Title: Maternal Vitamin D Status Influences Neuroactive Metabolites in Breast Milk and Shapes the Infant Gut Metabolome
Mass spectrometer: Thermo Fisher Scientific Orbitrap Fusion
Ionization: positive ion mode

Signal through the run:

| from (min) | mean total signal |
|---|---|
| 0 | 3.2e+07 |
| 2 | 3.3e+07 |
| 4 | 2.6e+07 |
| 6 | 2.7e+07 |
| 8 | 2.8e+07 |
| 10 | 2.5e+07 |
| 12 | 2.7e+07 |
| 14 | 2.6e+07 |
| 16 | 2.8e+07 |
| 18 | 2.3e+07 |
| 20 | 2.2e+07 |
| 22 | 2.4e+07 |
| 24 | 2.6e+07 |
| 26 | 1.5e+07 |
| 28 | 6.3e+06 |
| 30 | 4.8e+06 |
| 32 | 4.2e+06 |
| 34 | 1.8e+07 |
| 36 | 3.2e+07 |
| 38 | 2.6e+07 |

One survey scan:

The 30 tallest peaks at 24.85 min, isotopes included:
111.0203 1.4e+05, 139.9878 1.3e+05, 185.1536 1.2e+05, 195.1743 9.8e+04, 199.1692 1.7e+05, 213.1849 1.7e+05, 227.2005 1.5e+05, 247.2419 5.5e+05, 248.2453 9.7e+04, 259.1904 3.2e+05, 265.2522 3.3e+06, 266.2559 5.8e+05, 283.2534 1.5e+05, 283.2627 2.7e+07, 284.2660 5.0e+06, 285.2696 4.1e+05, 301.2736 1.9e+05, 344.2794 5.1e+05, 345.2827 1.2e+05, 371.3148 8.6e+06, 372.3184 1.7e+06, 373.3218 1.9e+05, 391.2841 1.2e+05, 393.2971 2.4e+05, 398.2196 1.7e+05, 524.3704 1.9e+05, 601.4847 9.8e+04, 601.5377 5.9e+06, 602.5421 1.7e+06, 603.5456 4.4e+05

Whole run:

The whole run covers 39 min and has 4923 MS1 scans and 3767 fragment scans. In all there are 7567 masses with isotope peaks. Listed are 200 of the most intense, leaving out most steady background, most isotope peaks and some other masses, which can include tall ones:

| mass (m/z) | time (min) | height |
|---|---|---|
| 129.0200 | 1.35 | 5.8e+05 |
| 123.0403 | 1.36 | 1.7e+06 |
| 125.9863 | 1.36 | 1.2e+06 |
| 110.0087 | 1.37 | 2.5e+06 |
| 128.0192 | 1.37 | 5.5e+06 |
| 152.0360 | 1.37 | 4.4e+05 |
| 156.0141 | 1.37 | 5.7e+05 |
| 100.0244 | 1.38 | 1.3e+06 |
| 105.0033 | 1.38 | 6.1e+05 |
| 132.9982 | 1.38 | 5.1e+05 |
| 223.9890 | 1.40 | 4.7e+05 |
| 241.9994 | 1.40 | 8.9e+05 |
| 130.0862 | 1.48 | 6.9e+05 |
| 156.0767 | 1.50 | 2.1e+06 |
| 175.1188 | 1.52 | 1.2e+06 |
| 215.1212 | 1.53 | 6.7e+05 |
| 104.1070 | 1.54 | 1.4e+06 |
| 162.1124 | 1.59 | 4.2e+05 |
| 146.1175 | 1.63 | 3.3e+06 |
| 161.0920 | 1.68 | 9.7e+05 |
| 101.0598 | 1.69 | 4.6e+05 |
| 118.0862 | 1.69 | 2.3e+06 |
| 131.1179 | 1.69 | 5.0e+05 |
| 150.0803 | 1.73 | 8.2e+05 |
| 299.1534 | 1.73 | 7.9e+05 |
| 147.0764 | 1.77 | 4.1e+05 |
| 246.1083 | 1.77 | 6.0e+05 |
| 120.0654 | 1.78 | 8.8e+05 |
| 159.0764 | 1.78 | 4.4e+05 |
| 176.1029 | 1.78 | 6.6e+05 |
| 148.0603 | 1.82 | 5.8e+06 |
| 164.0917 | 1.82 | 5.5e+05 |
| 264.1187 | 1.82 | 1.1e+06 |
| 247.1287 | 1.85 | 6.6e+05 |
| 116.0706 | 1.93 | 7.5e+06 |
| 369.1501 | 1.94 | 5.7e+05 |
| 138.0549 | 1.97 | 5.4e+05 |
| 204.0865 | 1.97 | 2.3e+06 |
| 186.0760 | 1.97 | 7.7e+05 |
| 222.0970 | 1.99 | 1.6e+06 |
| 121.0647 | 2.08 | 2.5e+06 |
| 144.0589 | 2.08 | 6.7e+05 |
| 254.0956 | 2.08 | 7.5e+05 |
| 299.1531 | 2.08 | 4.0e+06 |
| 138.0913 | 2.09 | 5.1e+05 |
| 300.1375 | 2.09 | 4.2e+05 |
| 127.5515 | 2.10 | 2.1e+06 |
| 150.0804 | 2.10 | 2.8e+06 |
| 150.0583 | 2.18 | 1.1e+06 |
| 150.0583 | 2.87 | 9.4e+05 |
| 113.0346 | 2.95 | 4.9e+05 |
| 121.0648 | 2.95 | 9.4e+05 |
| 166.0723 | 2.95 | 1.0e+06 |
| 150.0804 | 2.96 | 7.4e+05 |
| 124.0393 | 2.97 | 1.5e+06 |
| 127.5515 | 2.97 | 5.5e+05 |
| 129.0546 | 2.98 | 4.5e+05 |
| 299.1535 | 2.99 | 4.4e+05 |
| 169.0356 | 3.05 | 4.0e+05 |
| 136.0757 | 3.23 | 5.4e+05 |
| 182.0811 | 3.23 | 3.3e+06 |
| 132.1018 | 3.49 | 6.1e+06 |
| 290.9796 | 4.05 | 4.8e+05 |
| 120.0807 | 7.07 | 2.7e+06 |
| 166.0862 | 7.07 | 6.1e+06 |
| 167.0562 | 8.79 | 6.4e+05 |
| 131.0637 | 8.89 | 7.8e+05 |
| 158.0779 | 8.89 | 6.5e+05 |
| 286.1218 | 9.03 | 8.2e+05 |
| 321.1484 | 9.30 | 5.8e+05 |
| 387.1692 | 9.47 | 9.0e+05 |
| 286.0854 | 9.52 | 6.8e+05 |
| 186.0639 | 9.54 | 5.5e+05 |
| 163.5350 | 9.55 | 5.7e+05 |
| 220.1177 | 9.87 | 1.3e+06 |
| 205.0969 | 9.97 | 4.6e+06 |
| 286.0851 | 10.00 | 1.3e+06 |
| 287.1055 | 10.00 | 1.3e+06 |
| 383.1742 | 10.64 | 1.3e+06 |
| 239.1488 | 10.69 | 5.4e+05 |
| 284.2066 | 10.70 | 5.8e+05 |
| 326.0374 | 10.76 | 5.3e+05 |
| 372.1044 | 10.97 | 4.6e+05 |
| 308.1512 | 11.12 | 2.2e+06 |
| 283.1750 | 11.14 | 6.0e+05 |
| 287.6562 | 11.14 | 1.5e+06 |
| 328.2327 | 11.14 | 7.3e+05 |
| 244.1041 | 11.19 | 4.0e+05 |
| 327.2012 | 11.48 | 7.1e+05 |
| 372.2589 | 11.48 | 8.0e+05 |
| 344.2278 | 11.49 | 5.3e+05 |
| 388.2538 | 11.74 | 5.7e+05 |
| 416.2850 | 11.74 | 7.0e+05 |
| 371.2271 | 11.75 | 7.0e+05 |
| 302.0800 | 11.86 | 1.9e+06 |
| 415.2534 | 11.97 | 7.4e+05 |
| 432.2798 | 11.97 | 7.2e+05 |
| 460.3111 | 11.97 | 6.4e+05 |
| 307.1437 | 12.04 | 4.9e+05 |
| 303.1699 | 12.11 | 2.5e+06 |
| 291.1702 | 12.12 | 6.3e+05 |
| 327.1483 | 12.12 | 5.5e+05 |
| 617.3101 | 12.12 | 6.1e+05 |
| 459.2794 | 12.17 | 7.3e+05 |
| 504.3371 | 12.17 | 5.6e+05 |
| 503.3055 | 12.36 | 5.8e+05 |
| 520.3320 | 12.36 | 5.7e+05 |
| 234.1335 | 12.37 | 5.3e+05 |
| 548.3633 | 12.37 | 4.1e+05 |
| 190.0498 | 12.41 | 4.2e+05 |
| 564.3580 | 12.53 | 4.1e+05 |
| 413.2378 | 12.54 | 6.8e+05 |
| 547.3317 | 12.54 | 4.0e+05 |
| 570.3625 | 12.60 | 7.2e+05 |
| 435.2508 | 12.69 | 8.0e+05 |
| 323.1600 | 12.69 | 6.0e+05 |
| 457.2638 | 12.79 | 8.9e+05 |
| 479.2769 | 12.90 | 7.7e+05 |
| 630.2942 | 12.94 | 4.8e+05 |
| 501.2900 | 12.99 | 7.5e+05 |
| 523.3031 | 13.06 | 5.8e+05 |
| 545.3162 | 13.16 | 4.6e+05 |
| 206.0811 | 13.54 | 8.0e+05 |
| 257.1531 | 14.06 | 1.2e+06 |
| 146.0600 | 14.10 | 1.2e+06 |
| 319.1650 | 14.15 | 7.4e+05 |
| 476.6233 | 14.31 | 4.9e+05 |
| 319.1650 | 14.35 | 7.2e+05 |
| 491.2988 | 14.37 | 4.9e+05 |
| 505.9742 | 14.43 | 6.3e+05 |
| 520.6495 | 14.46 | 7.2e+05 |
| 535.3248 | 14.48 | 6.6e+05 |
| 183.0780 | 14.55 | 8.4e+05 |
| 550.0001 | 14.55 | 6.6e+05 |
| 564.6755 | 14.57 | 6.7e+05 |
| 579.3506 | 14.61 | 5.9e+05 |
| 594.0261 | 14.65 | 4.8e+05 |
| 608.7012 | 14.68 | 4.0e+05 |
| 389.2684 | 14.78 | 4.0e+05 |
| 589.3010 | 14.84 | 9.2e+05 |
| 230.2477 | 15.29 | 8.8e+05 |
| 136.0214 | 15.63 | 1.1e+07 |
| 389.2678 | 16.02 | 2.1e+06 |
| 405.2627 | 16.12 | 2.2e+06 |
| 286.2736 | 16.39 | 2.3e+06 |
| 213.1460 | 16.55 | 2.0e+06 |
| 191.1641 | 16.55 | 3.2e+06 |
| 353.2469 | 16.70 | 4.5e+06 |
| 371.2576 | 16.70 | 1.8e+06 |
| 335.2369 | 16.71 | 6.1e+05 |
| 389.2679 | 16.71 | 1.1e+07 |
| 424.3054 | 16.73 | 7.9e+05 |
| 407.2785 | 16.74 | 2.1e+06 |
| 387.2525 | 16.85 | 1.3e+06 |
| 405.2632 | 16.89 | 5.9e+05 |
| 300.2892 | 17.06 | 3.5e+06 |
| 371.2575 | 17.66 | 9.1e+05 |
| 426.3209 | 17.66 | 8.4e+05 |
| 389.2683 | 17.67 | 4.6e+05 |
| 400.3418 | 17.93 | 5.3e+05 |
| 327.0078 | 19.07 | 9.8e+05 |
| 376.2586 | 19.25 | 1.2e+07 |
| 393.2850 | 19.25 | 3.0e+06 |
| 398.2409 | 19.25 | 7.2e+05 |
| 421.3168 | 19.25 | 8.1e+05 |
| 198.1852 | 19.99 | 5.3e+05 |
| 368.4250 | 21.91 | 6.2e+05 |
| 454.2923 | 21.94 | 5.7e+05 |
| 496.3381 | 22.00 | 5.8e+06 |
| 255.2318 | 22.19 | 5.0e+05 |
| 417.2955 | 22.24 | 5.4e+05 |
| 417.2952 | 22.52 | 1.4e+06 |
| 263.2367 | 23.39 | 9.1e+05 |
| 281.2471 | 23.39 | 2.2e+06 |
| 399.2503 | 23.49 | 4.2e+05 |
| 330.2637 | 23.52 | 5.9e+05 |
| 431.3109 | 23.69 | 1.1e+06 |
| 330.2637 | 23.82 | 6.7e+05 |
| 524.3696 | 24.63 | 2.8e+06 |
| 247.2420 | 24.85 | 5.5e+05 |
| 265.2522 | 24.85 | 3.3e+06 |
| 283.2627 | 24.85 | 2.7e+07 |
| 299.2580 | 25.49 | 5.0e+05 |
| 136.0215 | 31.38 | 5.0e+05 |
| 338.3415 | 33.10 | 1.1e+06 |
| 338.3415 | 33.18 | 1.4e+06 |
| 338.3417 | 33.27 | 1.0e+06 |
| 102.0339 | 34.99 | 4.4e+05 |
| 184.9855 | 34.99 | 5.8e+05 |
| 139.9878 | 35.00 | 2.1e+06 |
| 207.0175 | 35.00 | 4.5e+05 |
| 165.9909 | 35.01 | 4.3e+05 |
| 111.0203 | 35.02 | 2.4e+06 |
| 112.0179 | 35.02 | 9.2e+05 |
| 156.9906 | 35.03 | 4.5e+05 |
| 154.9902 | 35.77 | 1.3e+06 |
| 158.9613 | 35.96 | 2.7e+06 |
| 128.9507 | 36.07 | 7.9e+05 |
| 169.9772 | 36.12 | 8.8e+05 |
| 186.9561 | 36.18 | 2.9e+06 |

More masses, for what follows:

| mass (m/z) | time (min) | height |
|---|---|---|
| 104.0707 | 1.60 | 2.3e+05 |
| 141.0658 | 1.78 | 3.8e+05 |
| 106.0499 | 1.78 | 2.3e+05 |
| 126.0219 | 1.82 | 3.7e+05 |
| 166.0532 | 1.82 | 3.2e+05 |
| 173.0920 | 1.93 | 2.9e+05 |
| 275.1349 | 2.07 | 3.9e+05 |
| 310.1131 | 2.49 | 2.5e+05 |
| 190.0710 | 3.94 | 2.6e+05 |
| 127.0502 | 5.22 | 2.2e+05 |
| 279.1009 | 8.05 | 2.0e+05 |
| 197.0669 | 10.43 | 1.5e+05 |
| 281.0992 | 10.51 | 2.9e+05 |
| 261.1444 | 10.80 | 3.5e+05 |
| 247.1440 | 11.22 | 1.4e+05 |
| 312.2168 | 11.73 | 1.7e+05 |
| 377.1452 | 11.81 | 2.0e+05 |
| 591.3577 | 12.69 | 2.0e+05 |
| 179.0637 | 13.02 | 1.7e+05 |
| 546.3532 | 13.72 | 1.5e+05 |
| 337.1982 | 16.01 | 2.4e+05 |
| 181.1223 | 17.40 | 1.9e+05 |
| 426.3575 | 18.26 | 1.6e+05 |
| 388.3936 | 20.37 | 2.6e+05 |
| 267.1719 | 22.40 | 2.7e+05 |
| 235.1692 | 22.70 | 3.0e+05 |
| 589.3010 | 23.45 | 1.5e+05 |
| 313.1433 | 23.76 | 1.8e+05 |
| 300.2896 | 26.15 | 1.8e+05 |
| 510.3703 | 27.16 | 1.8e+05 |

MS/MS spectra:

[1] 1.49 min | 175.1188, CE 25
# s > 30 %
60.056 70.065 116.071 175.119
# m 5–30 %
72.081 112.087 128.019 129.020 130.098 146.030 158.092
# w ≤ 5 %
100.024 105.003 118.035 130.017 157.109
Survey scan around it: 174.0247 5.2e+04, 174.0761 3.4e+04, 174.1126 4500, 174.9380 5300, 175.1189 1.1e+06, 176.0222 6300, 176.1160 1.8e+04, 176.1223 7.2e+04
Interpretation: [M+H]+, C6H14N4O2, N=C(N)NCCCC(N)C(=O)O, Arginine [level 2].
Peak assignments: 70.065 C4H8N+; 72.081 C4H10N+; 112.087 C5H10N3+; 116.071 C5H10NO2+ (*CCCC(N)C(=O)O); 130.098 C5H12N3O+; 157.109 C6H13N4O+; 158.092 C6H12N3O2+; 175.119 C6H15N4O2+ precursor

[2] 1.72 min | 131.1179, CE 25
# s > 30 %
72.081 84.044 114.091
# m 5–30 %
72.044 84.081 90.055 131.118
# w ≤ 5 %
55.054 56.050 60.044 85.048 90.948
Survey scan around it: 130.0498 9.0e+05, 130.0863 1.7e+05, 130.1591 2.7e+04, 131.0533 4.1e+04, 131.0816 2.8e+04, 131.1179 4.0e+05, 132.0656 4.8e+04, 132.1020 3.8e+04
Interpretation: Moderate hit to N-acetylputrescine, CC(=O)NCCCCN; C6H14N2O as [M+H]+. The formula is firmer than the structure.
Peak assignments: 55.054 C4H7+; 60.044 C2H6NO+; 72.044 C3H6NO+; 72.081 C4H10N+; 84.081 C5H10N+; 114.091 C6H12NO+; 131.118 C6H15N2O+ precursor

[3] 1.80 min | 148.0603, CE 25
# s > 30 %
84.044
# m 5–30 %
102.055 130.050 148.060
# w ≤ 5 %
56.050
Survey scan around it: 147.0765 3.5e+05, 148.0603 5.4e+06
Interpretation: Putatively glutamic acid (C5H9NO4, [M+H]+): NC(CCC(=O)O)C(=O)O. (Organic acids and derivatives > Carboxylic acids and derivatives).
Peak assignments: 56.050 C3H6N+; 84.044 C4H6NO+; 102.055 C4H8NO2+; 130.050 C5H8NO3+; 148.060 C5H10NO4+ precursor

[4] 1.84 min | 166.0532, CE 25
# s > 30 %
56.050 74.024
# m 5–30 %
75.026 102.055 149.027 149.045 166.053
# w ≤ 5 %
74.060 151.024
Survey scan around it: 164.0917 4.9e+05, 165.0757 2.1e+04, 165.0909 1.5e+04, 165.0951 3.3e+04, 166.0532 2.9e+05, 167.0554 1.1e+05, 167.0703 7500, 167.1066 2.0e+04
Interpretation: Level 2: Methionine sulfoxide | C5H11NO3S | [M+H]+ | C[S+]([O-])CCC(N)C(=O)O. Compound class: Organic acids and derivatives > Carboxylic acids and derivatives.
Peak assignments: 56.050 C3H6N+; 74.024 C2H4NO2+; 74.060 C3H8NO+; 102.055 C4H8NO2+ (*CCC(N)C(=O)O); 149.027 C5H9O3S+; 166.053 C5H12NO3S+ precursor

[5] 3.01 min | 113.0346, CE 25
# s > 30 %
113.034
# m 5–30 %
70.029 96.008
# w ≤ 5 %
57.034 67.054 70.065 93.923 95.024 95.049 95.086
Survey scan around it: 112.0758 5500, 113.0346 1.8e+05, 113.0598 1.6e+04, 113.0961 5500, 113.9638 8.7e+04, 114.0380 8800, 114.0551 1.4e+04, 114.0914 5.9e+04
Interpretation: [M+H]+ of C4H4N2O2; probably Uracil, O=c1cc[nH]c(=O)[nH]1 or a near isomer. Class: Diazines.
Peak assignments: 70.029 C3H4NO+; 95.024 C4H3N2O+; 96.008 C4H2NO2+; 113.034 C4H5N2O2+ precursor
Chance of each structure for C4H4N2O2 [M+H]+: Uracil, O=c1cc[nH]c(=O)[nH]1 40%; other 60%

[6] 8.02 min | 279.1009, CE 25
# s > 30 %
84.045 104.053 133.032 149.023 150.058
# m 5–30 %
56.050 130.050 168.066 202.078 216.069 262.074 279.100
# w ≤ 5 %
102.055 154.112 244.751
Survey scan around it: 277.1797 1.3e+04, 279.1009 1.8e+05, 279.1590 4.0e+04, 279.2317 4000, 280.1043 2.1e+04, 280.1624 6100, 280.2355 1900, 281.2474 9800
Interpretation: Tentative: gamma-Glutamylmethionine (C10H18N2O5S, [M+H]+), CSCCC(NC(=O)CCC(N)C(=O)O)C(=O)O, or a close isomer.
Peak assignments: 56.050 C3H6N+; 84.045 C4H6NO+; 102.055 C4H8NO2+; 104.053 C4H10NS+; 130.050 C5H8NO3+; 133.032 C5H9O2S+; 150.058 C5H12NO2S+; 168.066 C8H10NO3+; 216.069 C9H14NO3S+; 262.074 C10H16NO5S+; 279.100 C10H19N2O5S+ precursor

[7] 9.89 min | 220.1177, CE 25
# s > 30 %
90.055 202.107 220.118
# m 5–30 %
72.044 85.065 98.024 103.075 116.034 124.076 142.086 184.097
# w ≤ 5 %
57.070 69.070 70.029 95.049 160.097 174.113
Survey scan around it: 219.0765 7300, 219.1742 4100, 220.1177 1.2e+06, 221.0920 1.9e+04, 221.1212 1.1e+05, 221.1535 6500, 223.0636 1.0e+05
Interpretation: Neutral formula C9H17NO5 ([M+H]+); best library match pantothenic acid, SMILES CC(C)(CO)C(O)C(=O)NCCC(=O)O.
Peak assignments: 57.070 C4H9+; 69.070 C5H9+; 70.029 C3H4NO+; 72.044 C3H6NO+; 85.065 C5H9O+; 90.055 C3H8NO2+; 95.049 C6H7O+; 98.024 C4H4NO2+; 103.075 C5H11O2+ (*C(O)C(C)(C)CO); 116.034 C4H6NO3+ (*C(=O)NCCC(=O)O); 124.076 C7H10NO+; 142.086 C7H12NO2+; 160.097 C7H14NO3+ (*CNC(=O)C(O)C(C)(C)CO); 174.113 C8H16NO3+; 184.097 C9H14NO3+; 202.107 C9H16NO4+; 220.118 C9H18NO5+ precursor

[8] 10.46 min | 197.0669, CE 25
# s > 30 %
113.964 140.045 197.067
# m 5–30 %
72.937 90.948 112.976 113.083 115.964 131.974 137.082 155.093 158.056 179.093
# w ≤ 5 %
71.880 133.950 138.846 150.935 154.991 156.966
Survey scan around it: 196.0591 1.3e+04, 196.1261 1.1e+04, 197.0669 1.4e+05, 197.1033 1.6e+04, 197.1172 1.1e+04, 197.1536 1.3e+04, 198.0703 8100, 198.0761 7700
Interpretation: Tentatively 1,7-dimethyluric acid, Cn1c(=O)[nH]c2[nH]c(=O)n(C)c2c1=O (C7H8N4O3, [M+H]+).

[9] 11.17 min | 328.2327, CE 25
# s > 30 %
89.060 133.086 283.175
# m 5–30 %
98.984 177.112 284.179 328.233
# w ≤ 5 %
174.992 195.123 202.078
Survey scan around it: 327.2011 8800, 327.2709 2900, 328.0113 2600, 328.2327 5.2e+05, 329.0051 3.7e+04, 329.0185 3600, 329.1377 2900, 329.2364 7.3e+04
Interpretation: Tentatively CCOCCOCCOCCOCCOCCOCCO (C14H30O7, [M+NH4]+).
Peak assignments: 89.060 C4H9O2+; 133.086 C6H13O3+; 177.112 C8H17O4+; 283.175 C12H27O7+; 328.233 C14H34NO7+ precursor
Chance of each structure for C14H30O7 [M+NH4]+: CCOCCOCCOCCOCCOCCOCCO 60%; other 40%

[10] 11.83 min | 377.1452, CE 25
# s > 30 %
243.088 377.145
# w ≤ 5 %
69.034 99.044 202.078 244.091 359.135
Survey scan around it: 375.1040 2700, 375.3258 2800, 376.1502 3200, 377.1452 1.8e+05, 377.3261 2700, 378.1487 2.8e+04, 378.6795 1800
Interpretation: Likely Riboflavin, Cc1cc2nc3c(=O)[nH]c(=O)nc-3n(CC(O)C(O)C(O)CO)c2cc1C (C17H20N4O6, [M+H]+).
Peak assignments: 99.044 C5H7O2+; 243.088 C12H11N4O2+ (*n1c2nc(=O)[nH]c(=O)c-2nc2cc(C)c(C)cc21); 359.135 C17H19N4O5+; 377.145 C17H21N4O6+ precursor
Chance of each structure for C17H20N4O6 [M+H]+: Riboflavin, Cc1cc2nc3c(=O)[nH]c(=O)nc-3n(CC(O)C(O)C(O)CO)c2cc1C 86%; other 14%

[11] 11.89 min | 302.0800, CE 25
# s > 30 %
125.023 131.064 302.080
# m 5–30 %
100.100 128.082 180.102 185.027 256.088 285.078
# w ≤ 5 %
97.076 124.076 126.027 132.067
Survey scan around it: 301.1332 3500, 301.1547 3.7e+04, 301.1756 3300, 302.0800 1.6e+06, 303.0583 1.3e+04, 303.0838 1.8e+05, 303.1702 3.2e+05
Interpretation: Likely CNC(=C[N+](=O)[O-])NCCSCc1ccc(C(=O)O)o1 (C11H15N3O5S, [M+H]+). Class: Furans.
Peak assignments: 97.076 C5H9N2+; 124.076 C7H10NO+; 125.023 C6H5O3+ (*Cc1ccc(C(=O)O)o1); 128.082 C5H10N3O+; 131.064 C5H11N2S+; 180.102 C10H14NO2+; 185.027 C8H9O3S+ (*CCSCc1ccc(C(=O)O)o1); 302.080 C11H16N3O5S+ precursor
Chance of each structure for C11H15N3O5S [M+H]+: CNC(=C[N+](=O)[O-])NCCSCc1ccc(C(=O)O)o1 75%; other 25%

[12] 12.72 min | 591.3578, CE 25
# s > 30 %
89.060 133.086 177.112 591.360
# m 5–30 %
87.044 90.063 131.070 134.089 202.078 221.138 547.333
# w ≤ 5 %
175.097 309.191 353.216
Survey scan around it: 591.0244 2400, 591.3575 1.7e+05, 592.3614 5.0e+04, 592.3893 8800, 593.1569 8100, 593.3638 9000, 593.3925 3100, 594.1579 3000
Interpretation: Neutral formula C26H54O14 ([M+H]+); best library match HO-PEG13-OH, SMILES OCCOCCOCCOCCOCCOCCOCCOCCOCCOCCOCCOCCOCCO.
Peak assignments: 87.044 C4H7O2+; 89.060 C4H9O2+ (*CCOCCO); 131.070 C6H11O3+; 133.086 C6H13O3+ (*CCOCCOCCO); 175.097 C8H15O4+; 177.112 C8H17O4+ (*CCOCCOCCOCCO); 221.138 C10H21O5+ (*CCOCCOCCOCCOCCO); 591.360 C26H55O14+ precursor

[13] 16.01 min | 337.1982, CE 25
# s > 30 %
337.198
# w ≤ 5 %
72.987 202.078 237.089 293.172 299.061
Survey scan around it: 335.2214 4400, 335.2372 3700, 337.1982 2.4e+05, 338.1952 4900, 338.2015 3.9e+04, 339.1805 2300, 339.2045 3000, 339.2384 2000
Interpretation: Likely C1CN(c2nc(N3CCOCC3)nc(N3CCOCC3)n2)CCO1 (C15H24N6O3, [M+H]+).

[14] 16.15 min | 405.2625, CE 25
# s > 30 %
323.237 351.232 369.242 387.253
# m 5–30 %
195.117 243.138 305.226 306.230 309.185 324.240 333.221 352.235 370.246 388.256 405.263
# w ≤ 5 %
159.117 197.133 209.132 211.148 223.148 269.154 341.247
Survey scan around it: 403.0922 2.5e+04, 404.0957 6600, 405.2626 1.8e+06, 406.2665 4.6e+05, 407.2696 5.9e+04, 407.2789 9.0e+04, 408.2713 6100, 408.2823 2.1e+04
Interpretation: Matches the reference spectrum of 3a-7,12-diketo-cholanic-acid. Formula C24H36O5, ion [M+H]+, structure C(C)(CCC(=O)O)C1CCC2C3C(=O)CC4CC(O)CCC4(C)C3CC(=O)C12C.
Peak assignments: 195.117 C15H15+; 197.133 C15H17+; 211.148 C16H19+; 243.138 C16H19O2+; 305.226 C23H29+; 309.185 C21H25O2+; 323.237 C23H31O+; 333.221 C24H29O+; 341.247 C23H33O2+; 351.232 C24H31O2+; 369.242 C24H33O3+; 387.253 C24H35O4+; 405.263 C24H37O5+ precursor

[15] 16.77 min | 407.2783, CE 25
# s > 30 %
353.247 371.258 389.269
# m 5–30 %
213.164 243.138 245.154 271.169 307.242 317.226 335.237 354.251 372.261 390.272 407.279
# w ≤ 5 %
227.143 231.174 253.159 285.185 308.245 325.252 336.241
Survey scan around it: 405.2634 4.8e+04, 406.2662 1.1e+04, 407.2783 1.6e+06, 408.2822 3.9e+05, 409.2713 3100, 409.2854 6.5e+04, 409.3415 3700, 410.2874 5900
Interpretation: Level 3: C24H38O5 | [M+H]+ | 3-alpha-7-beta-12-keto or isomer | C1(O)CCC2(C)C(C1)CC(O)C1C2CC(=O)C2(C)C(C(C)CCC(=O)O)CCC12 The spectrum does not separate it from 7-Ketodeoxycholic acid (CC(CCC(=O)O)C1CCC2C3C(=O)CC4CC(O)CCC4(C)C3CC(O)C12C).
Peak assignments: 213.164 C16H21+; 231.174 C16H23O+; 245.154 C16H21O2+; 307.242 C23H31+; 317.226 C24H29+; 325.252 C23H33O+; 335.237 C24H31O+; 353.247 C24H33O2+; 371.258 C24H35O3+; 389.269 C24H37O4+; 407.279 C24H39O5+ precursor

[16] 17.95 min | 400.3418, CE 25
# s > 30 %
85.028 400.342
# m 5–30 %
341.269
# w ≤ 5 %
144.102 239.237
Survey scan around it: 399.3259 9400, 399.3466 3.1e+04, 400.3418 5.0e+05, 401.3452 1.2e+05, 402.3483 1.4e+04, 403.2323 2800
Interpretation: CAR 16:0, C23H45NO4, [M+H]+; acylcarnitine by its class-specific fragments.
Peak assignments: 85.028 C4H5O2+; 144.102 C7H14NO2+; 239.237 C16H31O+; 341.269 C20H37O4+; 400.342 C23H46NO4+ precursor

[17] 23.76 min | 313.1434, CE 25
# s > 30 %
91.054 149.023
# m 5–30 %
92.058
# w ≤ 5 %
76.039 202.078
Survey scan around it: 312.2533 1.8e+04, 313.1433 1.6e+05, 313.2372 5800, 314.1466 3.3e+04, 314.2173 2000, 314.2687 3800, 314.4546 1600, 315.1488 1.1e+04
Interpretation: Benzyl butyl phthalate, CCCCOC(=O)c1ccccc1C(=O)OCc1ccccc1 or a close isomer (C19H20O4, [M+H]+). Class: Benzene and substituted derivatives.
Peak assignments: 91.054 C7H7+; 149.023 C8H5O3+

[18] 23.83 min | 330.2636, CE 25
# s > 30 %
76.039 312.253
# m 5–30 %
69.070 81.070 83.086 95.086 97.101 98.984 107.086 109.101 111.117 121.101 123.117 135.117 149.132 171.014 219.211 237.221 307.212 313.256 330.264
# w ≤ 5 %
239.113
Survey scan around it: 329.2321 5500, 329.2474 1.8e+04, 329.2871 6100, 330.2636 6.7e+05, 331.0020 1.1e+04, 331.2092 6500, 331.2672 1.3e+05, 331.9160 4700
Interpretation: Neutral formula C18H35NO4 ([M+H]+); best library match 3-hydroxyhexadecanoyl glycine, SMILES CCCCCCCCCCCCCC(O)CC(=O)NCC(=O)O. The spectrum does not place double bonds or branches.
Peak assignments: 76.039 C2H6NO2+; 81.070 C6H9+; 83.086 C6H11+; 95.086 C7H11+; 97.101 C7H13+; 107.086 C8H11+; 109.101 C8H13+; 111.117 C8H15+; 121.101 C9H13+; 123.117 C9H15+; 135.117 C10H15+; 149.132 C11H17+; 219.211 C16H27+; 237.221 C16H29O+; 312.253 C18H34NO3+; 330.264 C18H36NO4+ precursor

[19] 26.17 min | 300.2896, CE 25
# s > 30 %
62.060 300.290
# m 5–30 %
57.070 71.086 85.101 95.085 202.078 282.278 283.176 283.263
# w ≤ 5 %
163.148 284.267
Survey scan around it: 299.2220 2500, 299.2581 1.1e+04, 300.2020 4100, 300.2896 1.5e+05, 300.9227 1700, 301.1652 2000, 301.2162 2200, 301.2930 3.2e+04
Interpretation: Level 2: Palmitoylethanolamide | C18H37NO2 | [M+H]+ | C(CCC)CCCCCCCCCCCC(=O)NCCO In shorthand, NAE 16:0. Chain isomers are possible. Class: Carboximidic acids and derivatives.
Peak assignments: 57.070 C4H9+; 62.060 C2H8NO+; 71.086 C5H11+; 85.101 C6H13+; 95.085 C7H11+; 282.278 C18H36NO+; 283.263 C18H35O2+; 300.290 C18H38NO2+ precursor

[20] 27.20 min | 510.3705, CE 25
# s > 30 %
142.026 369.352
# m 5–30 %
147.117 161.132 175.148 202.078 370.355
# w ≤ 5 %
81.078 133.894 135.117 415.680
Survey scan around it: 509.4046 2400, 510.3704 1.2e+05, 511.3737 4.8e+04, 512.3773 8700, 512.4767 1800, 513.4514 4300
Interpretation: [M+H]+ of C29H52NO4P; probably CC(C)CCCC(C)C1CCC2C3CC=C4CC(OP(=O)(O)OCCN)CCC4(C)C3CCC12C or a near isomer. Class: Steroids and steroid derivatives.
Peak assignments: 135.117 C10H15+; 142.026 C2H9NO4P+; 147.117 C11H15+; 161.132 C12H17+; 175.148 C13H19+; 369.352 C27H45+
Chance of each structure for C29H52NO4P [M+H]+: CC(C)CCCC(C)C1CCC2C3CC=C4CC(OP(=O)(O)OCCN)CCC4(C)C3CCC12C 35%; other 65%

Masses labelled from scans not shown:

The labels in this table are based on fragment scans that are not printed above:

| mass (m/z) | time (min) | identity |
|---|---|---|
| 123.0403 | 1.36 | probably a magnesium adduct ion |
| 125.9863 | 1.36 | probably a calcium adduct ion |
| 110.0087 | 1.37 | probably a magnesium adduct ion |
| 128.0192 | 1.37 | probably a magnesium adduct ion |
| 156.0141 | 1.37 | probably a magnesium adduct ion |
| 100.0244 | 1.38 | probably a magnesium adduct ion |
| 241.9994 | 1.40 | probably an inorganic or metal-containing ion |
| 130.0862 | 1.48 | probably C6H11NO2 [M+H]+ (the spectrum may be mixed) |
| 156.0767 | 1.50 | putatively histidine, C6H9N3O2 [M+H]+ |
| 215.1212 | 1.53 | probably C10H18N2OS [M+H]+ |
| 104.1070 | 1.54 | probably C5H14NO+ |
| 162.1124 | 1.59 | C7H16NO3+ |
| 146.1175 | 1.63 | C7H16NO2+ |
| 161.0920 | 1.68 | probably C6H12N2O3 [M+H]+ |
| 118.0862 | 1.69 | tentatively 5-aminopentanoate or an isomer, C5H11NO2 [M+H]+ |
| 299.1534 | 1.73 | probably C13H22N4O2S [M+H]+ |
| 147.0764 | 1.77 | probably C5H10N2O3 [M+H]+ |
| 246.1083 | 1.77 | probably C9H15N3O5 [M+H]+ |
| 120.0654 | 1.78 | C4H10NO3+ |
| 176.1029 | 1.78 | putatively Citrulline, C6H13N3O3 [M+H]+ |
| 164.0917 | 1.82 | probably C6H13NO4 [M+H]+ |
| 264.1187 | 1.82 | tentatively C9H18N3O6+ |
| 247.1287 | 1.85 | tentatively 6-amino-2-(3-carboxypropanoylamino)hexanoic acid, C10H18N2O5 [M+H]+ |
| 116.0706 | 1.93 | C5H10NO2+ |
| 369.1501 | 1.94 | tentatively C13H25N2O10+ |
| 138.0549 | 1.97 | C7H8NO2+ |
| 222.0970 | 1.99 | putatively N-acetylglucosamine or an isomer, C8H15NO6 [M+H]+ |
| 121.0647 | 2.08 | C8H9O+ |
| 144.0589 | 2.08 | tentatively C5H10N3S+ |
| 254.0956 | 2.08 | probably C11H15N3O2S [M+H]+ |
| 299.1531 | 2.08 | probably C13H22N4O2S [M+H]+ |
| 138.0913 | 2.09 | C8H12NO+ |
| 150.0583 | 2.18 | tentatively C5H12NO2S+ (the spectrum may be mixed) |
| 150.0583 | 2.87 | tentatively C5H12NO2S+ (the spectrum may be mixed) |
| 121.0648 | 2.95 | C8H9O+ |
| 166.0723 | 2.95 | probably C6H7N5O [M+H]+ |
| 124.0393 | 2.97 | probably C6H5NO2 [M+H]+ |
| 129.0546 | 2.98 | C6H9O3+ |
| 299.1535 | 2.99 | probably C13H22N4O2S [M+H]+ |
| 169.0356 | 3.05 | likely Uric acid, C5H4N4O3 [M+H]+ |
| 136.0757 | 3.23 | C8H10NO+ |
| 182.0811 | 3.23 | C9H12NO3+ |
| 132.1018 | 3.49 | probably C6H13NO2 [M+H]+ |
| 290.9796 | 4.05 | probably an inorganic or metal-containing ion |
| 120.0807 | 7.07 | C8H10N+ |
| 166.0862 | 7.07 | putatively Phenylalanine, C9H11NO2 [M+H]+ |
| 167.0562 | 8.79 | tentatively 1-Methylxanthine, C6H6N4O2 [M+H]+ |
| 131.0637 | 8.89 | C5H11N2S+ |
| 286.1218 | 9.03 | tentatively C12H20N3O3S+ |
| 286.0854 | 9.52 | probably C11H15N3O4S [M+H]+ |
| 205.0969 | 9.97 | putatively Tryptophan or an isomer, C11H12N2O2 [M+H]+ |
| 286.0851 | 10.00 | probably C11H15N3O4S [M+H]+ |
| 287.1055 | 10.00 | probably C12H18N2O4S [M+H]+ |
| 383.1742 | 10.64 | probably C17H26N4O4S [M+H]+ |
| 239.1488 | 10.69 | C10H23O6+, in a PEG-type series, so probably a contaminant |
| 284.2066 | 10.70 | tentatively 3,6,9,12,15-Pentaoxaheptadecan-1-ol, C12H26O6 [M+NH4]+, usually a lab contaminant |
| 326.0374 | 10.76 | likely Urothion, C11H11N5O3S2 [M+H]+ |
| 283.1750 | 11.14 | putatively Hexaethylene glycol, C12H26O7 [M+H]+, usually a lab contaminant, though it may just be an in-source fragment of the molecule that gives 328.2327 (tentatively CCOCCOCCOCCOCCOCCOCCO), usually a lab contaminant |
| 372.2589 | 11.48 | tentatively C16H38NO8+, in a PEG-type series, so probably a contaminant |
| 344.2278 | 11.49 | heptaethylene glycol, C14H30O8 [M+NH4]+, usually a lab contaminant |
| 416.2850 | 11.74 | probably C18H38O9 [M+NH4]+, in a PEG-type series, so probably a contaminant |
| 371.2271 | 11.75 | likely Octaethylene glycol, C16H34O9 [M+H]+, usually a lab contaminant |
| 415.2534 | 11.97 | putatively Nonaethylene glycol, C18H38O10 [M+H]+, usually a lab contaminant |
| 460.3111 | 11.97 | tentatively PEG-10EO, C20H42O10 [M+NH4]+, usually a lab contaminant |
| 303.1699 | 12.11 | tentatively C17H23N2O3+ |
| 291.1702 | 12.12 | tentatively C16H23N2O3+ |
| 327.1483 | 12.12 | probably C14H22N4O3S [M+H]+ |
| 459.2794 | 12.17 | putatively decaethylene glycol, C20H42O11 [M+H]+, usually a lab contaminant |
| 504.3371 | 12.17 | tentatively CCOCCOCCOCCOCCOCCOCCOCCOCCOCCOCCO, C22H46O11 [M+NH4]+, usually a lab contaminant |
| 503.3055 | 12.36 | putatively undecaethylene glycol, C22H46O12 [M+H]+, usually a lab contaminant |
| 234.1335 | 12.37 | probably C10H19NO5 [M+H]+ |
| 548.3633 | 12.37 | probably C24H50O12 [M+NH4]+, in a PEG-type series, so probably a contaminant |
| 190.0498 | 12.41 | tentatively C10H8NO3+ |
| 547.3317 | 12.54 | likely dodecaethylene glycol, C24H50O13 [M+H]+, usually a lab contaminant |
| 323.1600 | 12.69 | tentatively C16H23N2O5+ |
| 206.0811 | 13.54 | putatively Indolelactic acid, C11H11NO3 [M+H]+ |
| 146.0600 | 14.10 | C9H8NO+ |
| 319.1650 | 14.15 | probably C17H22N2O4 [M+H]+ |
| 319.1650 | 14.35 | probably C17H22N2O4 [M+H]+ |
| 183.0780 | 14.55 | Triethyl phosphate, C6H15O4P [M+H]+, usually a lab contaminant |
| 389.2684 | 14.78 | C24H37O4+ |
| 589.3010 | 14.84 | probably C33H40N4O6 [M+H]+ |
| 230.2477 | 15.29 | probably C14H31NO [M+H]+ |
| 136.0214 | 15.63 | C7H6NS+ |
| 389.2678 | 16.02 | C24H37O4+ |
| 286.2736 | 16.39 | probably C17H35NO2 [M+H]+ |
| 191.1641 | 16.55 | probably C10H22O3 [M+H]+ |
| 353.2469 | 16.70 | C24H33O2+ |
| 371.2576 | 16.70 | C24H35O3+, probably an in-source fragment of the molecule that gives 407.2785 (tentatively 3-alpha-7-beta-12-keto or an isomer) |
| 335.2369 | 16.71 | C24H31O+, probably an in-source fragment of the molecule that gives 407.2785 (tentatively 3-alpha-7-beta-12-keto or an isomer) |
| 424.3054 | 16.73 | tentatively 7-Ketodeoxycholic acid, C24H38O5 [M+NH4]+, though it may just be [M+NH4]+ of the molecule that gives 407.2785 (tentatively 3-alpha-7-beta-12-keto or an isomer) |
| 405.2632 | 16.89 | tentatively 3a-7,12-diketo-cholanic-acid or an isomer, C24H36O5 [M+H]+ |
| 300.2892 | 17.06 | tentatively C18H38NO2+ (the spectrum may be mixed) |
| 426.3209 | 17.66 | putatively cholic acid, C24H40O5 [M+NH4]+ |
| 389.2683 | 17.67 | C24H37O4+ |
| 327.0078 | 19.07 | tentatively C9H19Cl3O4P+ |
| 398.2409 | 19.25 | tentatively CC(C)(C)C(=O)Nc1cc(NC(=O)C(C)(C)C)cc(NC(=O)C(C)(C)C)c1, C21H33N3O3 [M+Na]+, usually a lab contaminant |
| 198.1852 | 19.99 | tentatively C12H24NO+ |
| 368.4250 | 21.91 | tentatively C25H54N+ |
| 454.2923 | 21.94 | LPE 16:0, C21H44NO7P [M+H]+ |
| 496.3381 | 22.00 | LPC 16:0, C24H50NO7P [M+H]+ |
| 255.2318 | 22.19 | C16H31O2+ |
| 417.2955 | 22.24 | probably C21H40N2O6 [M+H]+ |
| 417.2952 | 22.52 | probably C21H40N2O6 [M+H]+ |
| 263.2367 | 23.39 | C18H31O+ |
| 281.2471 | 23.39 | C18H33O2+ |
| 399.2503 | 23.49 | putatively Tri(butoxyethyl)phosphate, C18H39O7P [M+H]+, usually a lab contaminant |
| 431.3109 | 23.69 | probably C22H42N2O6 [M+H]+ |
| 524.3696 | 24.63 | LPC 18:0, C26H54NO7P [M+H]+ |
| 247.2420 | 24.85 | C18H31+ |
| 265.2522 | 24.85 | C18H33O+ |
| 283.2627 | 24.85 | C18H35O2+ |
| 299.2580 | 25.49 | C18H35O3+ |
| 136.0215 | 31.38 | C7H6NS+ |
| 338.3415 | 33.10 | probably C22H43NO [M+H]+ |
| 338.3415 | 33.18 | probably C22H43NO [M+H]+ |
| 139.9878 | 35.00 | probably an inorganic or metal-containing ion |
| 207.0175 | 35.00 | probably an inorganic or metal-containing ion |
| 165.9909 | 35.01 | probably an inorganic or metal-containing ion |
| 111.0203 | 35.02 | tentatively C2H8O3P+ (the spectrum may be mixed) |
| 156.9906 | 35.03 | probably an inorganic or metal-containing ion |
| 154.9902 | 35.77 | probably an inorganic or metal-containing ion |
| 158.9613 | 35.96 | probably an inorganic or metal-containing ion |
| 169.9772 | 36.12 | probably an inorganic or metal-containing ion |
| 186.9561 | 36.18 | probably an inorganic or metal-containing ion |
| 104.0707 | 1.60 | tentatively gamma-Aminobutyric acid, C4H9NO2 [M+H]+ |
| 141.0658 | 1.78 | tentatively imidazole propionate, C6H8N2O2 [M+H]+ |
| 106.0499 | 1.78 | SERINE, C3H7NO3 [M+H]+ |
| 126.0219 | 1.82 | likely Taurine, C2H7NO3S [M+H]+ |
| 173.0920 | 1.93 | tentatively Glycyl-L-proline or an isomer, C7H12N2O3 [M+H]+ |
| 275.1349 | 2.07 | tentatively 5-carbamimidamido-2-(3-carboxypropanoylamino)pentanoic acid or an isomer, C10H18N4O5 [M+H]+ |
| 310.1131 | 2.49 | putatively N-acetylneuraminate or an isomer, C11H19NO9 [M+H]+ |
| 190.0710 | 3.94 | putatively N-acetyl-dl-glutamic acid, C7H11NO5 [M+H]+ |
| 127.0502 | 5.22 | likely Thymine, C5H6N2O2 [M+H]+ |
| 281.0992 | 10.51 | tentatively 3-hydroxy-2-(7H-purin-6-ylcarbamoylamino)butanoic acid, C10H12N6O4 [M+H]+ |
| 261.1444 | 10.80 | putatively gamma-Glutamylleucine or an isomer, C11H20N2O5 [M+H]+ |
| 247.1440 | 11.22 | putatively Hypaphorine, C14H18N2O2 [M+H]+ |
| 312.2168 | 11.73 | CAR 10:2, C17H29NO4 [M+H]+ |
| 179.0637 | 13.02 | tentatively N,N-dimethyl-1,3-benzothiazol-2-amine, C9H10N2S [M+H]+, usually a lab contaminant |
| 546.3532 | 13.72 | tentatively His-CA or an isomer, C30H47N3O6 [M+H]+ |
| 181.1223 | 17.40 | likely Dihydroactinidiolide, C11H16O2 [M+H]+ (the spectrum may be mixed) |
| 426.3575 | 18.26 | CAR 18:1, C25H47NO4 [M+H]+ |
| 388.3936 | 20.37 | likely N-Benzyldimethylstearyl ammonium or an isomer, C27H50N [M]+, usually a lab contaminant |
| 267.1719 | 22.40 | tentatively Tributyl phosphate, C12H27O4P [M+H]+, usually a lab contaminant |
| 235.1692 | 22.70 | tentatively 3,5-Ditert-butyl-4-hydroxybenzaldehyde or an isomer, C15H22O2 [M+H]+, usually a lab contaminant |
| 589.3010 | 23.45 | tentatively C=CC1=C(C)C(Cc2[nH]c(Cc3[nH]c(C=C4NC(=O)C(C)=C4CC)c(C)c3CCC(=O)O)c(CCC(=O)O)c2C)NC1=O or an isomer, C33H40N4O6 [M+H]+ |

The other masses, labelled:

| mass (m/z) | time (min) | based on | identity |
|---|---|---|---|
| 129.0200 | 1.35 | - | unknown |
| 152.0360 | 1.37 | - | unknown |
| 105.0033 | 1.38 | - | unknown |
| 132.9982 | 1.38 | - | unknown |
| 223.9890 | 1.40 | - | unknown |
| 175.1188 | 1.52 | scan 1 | putatively Arginine, C6H14N4O2 [M+H]+ |
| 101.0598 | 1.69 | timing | probably [M+H-NH3]+ of the molecule that gives 118.0862 (tentatively 5-aminopentanoate or an isomer) |
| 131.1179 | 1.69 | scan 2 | tentatively N-acetylputrescine or an isomer, C6H14N2O [M+H]+ |
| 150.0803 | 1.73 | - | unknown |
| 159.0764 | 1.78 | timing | probably [M+H-NH3]+ of the molecule that gives 176.1029 (putatively Citrulline) |
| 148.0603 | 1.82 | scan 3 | putatively glutamic acid, C5H9NO4 [M+H]+ |
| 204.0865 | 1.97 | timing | probably [M+H-H2O]+ of the molecule that gives 222.0970 (putatively N-acetylglucosamine or an isomer) |
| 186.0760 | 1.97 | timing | probably [M+H-2H2O]+ of the molecule that gives 222.0970 (putatively N-acetylglucosamine or an isomer) |
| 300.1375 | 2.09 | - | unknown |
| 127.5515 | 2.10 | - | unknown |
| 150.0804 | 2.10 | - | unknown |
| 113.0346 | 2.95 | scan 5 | likely Uracil or an isomer, C4H4N2O2 [M+H]+ |
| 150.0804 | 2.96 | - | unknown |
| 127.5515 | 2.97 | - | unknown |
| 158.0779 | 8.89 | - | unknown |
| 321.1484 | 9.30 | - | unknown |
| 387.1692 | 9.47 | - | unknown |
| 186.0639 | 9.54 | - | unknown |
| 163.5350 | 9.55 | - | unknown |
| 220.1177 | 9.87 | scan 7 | putatively pantothenic acid, C9H17NO5 [M+H]+ |
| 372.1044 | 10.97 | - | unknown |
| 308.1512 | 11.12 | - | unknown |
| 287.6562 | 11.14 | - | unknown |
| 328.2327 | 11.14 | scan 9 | tentatively CCOCCOCCOCCOCCOCCOCCO, C14H30O7 [M+NH4]+, usually a lab contaminant |
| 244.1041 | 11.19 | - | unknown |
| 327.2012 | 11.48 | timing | probably [M+H]+ of the molecule that gives 344.2278 (heptaethylene glycol), usually a lab contaminant |
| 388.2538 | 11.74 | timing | probably [M+NH4]+ of the molecule that gives 371.2271 (likely Octaethylene glycol), usually a lab contaminant |
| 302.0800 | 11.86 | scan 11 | likely CNC(=C[N+](=O)[O-])NCCSCc1ccc(C(=O)O)o1, C11H15N3O5S [M+H]+ |
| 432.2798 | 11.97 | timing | probably [M+NH4]+ of the molecule that gives 415.2534 (putatively Nonaethylene glycol), usually a lab contaminant |
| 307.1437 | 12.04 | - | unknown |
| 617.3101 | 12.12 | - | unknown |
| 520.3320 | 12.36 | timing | probably [M+NH4]+ of the molecule that gives 503.3055 (putatively undecaethylene glycol), usually a lab contaminant |
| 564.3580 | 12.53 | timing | probably [M+NH4]+ of the molecule that gives 547.3317 (likely dodecaethylene glycol), usually a lab contaminant |
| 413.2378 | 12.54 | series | probably a PEG-type polymer or detergent, one of a series 44.026 Da apart in neutral mass |
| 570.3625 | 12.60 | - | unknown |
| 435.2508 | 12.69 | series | probably a PEG-type polymer or detergent, one of a series 44.026 Da apart in neutral mass |
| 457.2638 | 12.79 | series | probably a PEG-type polymer or detergent, one of a series 44.026 Da apart in neutral mass |
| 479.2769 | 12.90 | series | probably a PEG-type polymer or detergent, one of a series 44.026 Da apart in neutral mass |
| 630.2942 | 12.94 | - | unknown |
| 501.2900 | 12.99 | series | probably a PEG-type polymer or detergent, one of a series 44.026 Da apart in neutral mass |
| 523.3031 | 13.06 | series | probably a PEG-type polymer or detergent, one of a series 44.026 Da apart in neutral mass |
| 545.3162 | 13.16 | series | probably a PEG-type polymer or detergent, one of a series 44.026 Da apart in neutral mass |
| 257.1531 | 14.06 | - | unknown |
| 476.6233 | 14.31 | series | probably a PEG-type polymer or detergent, one of a series 44.026 Da apart in neutral mass |
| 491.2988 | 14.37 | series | probably a PEG-type polymer or detergent, one of a series 44.026 Da apart in neutral mass |
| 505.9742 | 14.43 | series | probably a PEG-type polymer or detergent, one of a series 44.026 Da apart in neutral mass |
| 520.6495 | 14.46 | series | probably a PEG-type polymer or detergent, one of a series 44.026 Da apart in neutral mass |
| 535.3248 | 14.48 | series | probably a PEG-type polymer or detergent, one of a series 44.026 Da apart in neutral mass |
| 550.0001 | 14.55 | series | probably a PEG-type polymer or detergent, one of a series 44.026 Da apart in neutral mass |
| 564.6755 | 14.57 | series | probably a PEG-type polymer or detergent, one of a series 44.026 Da apart in neutral mass |
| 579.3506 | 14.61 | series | probably a PEG-type polymer or detergent, one of a series 44.026 Da apart in neutral mass |
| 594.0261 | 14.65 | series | probably a PEG-type polymer or detergent, one of a series 44.026 Da apart in neutral mass |
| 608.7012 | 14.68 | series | probably a PEG-type polymer or detergent, one of a series 44.026 Da apart in neutral mass |
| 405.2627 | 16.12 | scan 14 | putatively 3a-7,12-diketo-cholanic-acid, C24H36O5 [M+H]+ |
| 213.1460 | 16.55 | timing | probably [M+Na]+ of the molecule that gives 191.1641 (C10H22O3) |
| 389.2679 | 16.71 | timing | probably [M+H-H2O]+ of the molecule that gives 407.2785 (tentatively 3-alpha-7-beta-12-keto or an isomer) |
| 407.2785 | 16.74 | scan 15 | tentatively 3-alpha-7-beta-12-keto or an isomer, C24H38O5 [M+H]+ |
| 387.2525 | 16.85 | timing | probably [M+H-H2O]+ of the molecule that gives 405.2632 (tentatively 3a-7,12-diketo-cholanic-acid or an isomer) |
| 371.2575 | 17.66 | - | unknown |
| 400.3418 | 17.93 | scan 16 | CAR 16:0, C23H45NO4 [M+H]+ |
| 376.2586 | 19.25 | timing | probably [M+H]+ of the molecule that gives 398.2409 (C21H33N3O3), usually a lab contaminant |
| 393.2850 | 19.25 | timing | probably [M+NH4]+ of the molecule that gives 398.2409 (C21H33N3O3), usually a lab contaminant |
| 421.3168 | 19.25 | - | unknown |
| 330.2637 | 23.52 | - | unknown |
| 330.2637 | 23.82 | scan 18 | putatively 3-hydroxyhexadecanoyl glycine or an isomer, C18H35NO4 [M+H]+ |
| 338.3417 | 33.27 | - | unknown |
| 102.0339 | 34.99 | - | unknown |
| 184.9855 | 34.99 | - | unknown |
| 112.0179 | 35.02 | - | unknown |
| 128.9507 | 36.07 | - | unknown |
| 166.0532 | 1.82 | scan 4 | putatively Methionine sulfoxide, C5H11NO3S [M+H]+ |
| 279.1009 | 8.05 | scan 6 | tentatively gamma-Glutamylmethionine or an isomer, C10H18N2O5S [M+H]+ |
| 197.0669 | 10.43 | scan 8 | tentatively 1,7-dimethyluric acid, C7H8N4O3 [M+H]+ |
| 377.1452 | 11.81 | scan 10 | likely Riboflavin, C17H20N4O6 [M+H]+ |
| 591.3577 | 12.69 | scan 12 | putatively HO-PEG13-OH, C26H54O14 [M+H]+, usually a lab contaminant |
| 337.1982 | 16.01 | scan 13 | likely C1CN(c2nc(N3CCOCC3)nc(N3CCOCC3)n2)CCO1, C15H24N6O3 [M+H]+, usually a lab contaminant |
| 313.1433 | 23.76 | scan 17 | Benzyl butyl phthalate or an isomer, C19H20O4 [M+H]+, usually a lab contaminant |
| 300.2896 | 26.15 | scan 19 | putatively Palmitoylethanolamide or an isomer, C18H37NO2 [M+H]+ |
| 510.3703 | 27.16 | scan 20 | likely CC(C)CCCC(C)C1CCC2C3CC=C4CC(OP(=O)(O)OCCN)CCC4(C)C3CCC12C or an isomer, C29H52NO4P [M+H]+ |

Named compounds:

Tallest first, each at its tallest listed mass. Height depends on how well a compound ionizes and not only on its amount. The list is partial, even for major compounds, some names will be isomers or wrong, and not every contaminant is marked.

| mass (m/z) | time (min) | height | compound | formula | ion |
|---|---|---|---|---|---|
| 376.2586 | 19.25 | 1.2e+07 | tentatively CC(C)(C)C(=O)Nc1cc(NC(=O)C(C)(C)C)cc(NC(=O)C(C)(C)C)c1, usually a lab contaminant | C21H33N3O3 | probably [M+H]+ |
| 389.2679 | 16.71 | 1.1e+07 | tentatively 3-alpha-7-beta-12-keto or an isomer | C24H38O5 | probably [M+H-H2O]+ |
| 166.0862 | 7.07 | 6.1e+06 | putatively Phenylalanine | C9H11NO2 | [M+H]+ |
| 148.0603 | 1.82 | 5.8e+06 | putatively glutamic acid | C5H9NO4 | [M+H]+ |
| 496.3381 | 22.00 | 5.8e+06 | LPC 16:0 | C24H50NO7P | [M+H]+ |
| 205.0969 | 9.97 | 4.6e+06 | putatively Tryptophan or an isomer | C11H12N2O2 | [M+H]+ |
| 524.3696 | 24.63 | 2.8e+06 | LPC 18:0 | C26H54NO7P | [M+H]+ |
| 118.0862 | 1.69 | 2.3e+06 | tentatively 5-aminopentanoate or an isomer | C5H11NO2 | [M+H]+ |
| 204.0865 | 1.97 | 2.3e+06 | putatively N-acetylglucosamine or an isomer | C8H15NO6 | probably [M+H-H2O]+ |
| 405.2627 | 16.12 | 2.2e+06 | putatively 3a-7,12-diketo-cholanic-acid | C24H36O5 | [M+H]+ |
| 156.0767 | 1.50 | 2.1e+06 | putatively histidine | C6H9N3O2 | [M+H]+ |
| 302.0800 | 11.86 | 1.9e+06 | likely CNC(=C[N+](=O)[O-])NCCSCc1ccc(C(=O)O)o1 | C11H15N3O5S | [M+H]+ |
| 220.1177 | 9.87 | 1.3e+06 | putatively pantothenic acid | C9H17NO5 | [M+H]+ |
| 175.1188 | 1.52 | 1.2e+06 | putatively Arginine | C6H14N4O2 | [M+H]+ |
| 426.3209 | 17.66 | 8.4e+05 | putatively cholic acid | C24H40O5 | [M+NH4]+ |
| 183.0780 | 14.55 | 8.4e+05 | Triethyl phosphate, usually a lab contaminant | C6H15O4P | [M+H]+ |
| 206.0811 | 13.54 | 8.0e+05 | putatively Indolelactic acid | C11H11NO3 | [M+H]+ |
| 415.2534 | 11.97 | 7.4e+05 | putatively Nonaethylene glycol, usually a lab contaminant | C18H38O10 | [M+H]+ |
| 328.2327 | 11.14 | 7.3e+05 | tentatively CCOCCOCCOCCOCCOCCOCCO, usually a lab contaminant | C14H30O7 | [M+NH4]+ |
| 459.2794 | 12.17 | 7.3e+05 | putatively decaethylene glycol, usually a lab contaminant | C20H42O11 | [M+H]+ |
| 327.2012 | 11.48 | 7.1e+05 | heptaethylene glycol, usually a lab contaminant | C14H30O8 | probably [M+H]+ |
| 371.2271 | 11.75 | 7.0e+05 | likely Octaethylene glycol, usually a lab contaminant | C16H34O9 | [M+H]+ |
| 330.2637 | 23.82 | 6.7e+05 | putatively 3-hydroxyhexadecanoyl glycine or an isomer | C18H35NO4 | [M+H]+ |
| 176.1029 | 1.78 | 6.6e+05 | putatively Citrulline | C6H13N3O3 | [M+H]+ |
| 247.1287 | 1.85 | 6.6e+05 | tentatively 6-amino-2-(3-carboxypropanoylamino)hexanoic acid | C10H18N2O5 | [M+H]+ |
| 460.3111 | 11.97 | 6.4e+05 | tentatively PEG-10EO, usually a lab contaminant | C20H42O10 | [M+NH4]+ |
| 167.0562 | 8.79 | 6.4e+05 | tentatively 1-Methylxanthine | C6H6N4O2 | [M+H]+ |
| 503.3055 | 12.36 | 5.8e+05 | putatively undecaethylene glycol, usually a lab contaminant | C22H46O12 | [M+H]+ |
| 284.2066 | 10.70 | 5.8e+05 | tentatively 3,6,9,12,15-Pentaoxaheptadecan-1-ol, usually a lab contaminant | C12H26O6 | [M+NH4]+ |
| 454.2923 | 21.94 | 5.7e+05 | LPE 16:0 | C21H44NO7P | [M+H]+ |
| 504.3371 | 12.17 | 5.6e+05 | tentatively CCOCCOCCOCCOCCOCCOCCOCCOCCOCCOCCO, usually a lab contaminant | C22H46O11 | [M+NH4]+ |
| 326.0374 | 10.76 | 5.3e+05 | likely Urothion | C11H11N5O3S2 | [M+H]+ |
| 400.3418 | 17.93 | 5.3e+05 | CAR 16:0 | C23H45NO4 | [M+H]+ |
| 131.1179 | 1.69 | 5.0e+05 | tentatively N-acetylputrescine or an isomer | C6H14N2O | [M+H]+ |
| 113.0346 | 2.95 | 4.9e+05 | likely Uracil or an isomer | C4H4N2O2 | [M+H]+ |
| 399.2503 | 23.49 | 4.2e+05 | putatively Tri(butoxyethyl)phosphate, usually a lab contaminant | C18H39O7P | [M+H]+ |
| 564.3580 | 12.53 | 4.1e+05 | likely dodecaethylene glycol, usually a lab contaminant | C24H50O13 | probably [M+NH4]+ |
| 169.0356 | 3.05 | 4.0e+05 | likely Uric acid | C5H4N4O3 | [M+H]+ |
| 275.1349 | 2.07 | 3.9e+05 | tentatively 5-carbamimidamido-2-(3-carboxypropanoylamino)pentanoic acid or an isomer | C10H18N4O5 | [M+H]+ |
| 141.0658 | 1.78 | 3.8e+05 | tentatively imidazole propionate | C6H8N2O2 | [M+H]+ |
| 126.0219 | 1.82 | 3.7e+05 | likely Taurine | C2H7NO3S | [M+H]+ |
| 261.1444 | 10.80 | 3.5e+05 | putatively gamma-Glutamylleucine or an isomer | C11H20N2O5 | [M+H]+ |
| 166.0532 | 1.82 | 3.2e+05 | putatively Methionine sulfoxide | C5H11NO3S | [M+H]+ |
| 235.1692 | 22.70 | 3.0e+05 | tentatively 3,5-Ditert-butyl-4-hydroxybenzaldehyde or an isomer, usually a lab contaminant | C15H22O2 | [M+H]+ |
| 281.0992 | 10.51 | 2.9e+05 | tentatively 3-hydroxy-2-(7H-purin-6-ylcarbamoylamino)butanoic acid | C10H12N6O4 | [M+H]+ |
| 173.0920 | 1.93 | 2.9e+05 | tentatively Glycyl-L-proline or an isomer | C7H12N2O3 | [M+H]+ |
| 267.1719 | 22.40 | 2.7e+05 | tentatively Tributyl phosphate, usually a lab contaminant | C12H27O4P | [M+H]+ |
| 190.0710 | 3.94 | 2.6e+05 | putatively N-acetyl-dl-glutamic acid | C7H11NO5 | [M+H]+ |
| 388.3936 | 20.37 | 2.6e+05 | likely N-Benzyldimethylstearyl ammonium or an isomer, usually a lab contaminant | C27H50N | [M]+ |
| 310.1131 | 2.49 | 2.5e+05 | putatively N-acetylneuraminate or an isomer | C11H19NO9 | [M+H]+ |
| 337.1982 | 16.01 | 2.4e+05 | likely C1CN(c2nc(N3CCOCC3)nc(N3CCOCC3)n2)CCO1, usually a lab contaminant | C15H24N6O3 | [M+H]+ |
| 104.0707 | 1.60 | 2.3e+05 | tentatively gamma-Aminobutyric acid | C4H9NO2 | [M+H]+ |
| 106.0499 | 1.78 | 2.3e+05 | SERINE | C3H7NO3 | [M+H]+ |
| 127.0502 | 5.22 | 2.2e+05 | likely Thymine | C5H6N2O2 | [M+H]+ |
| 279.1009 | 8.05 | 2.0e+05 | tentatively gamma-Glutamylmethionine or an isomer | C10H18N2O5S | [M+H]+ |
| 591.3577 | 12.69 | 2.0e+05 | putatively HO-PEG13-OH, usually a lab contaminant | C26H54O14 | [M+H]+ |
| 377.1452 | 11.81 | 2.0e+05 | likely Riboflavin | C17H20N4O6 | [M+H]+ |
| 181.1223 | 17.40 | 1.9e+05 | likely Dihydroactinidiolide (the spectrum may be mixed) | C11H16O2 | [M+H]+ |
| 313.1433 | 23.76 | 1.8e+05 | Benzyl butyl phthalate or an isomer, usually a lab contaminant | C19H20O4 | [M+H]+ |
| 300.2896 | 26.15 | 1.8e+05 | putatively Palmitoylethanolamide or an isomer | C18H37NO2 | [M+H]+ |
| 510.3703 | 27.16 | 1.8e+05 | likely CC(C)CCCC(C)C1CCC2C3CC=C4CC(OP(=O)(O)OCCN)CCC4(C)C3CCC12C or an isomer | C29H52NO4P | [M+H]+ |
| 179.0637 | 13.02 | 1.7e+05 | tentatively N,N-dimethyl-1,3-benzothiazol-2-amine, usually a lab contaminant | C9H10N2S | [M+H]+ |
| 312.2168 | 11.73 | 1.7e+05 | CAR 10:2 | C17H29NO4 | [M+H]+ |
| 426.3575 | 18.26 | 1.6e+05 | CAR 18:1 | C25H47NO4 | [M+H]+ |
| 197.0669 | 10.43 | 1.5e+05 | tentatively 1,7-dimethyluric acid | C7H8N4O3 | [M+H]+ |
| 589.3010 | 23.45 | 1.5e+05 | tentatively C=CC1=C(C)C(Cc2[nH]c(Cc3[nH]c(C=C4NC(=O)C(C)=C4CC)c(C)c3CCC(=O)O)c(CCC(=O)O)c2C)NC1=O or an isomer | C33H40N4O6 | [M+H]+ |
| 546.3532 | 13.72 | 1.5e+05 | tentatively His-CA or an isomer | C30H47N3O6 | [M+H]+ |
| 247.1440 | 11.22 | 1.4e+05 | putatively Hypaphorine | C14H18N2O2 | [M+H]+ |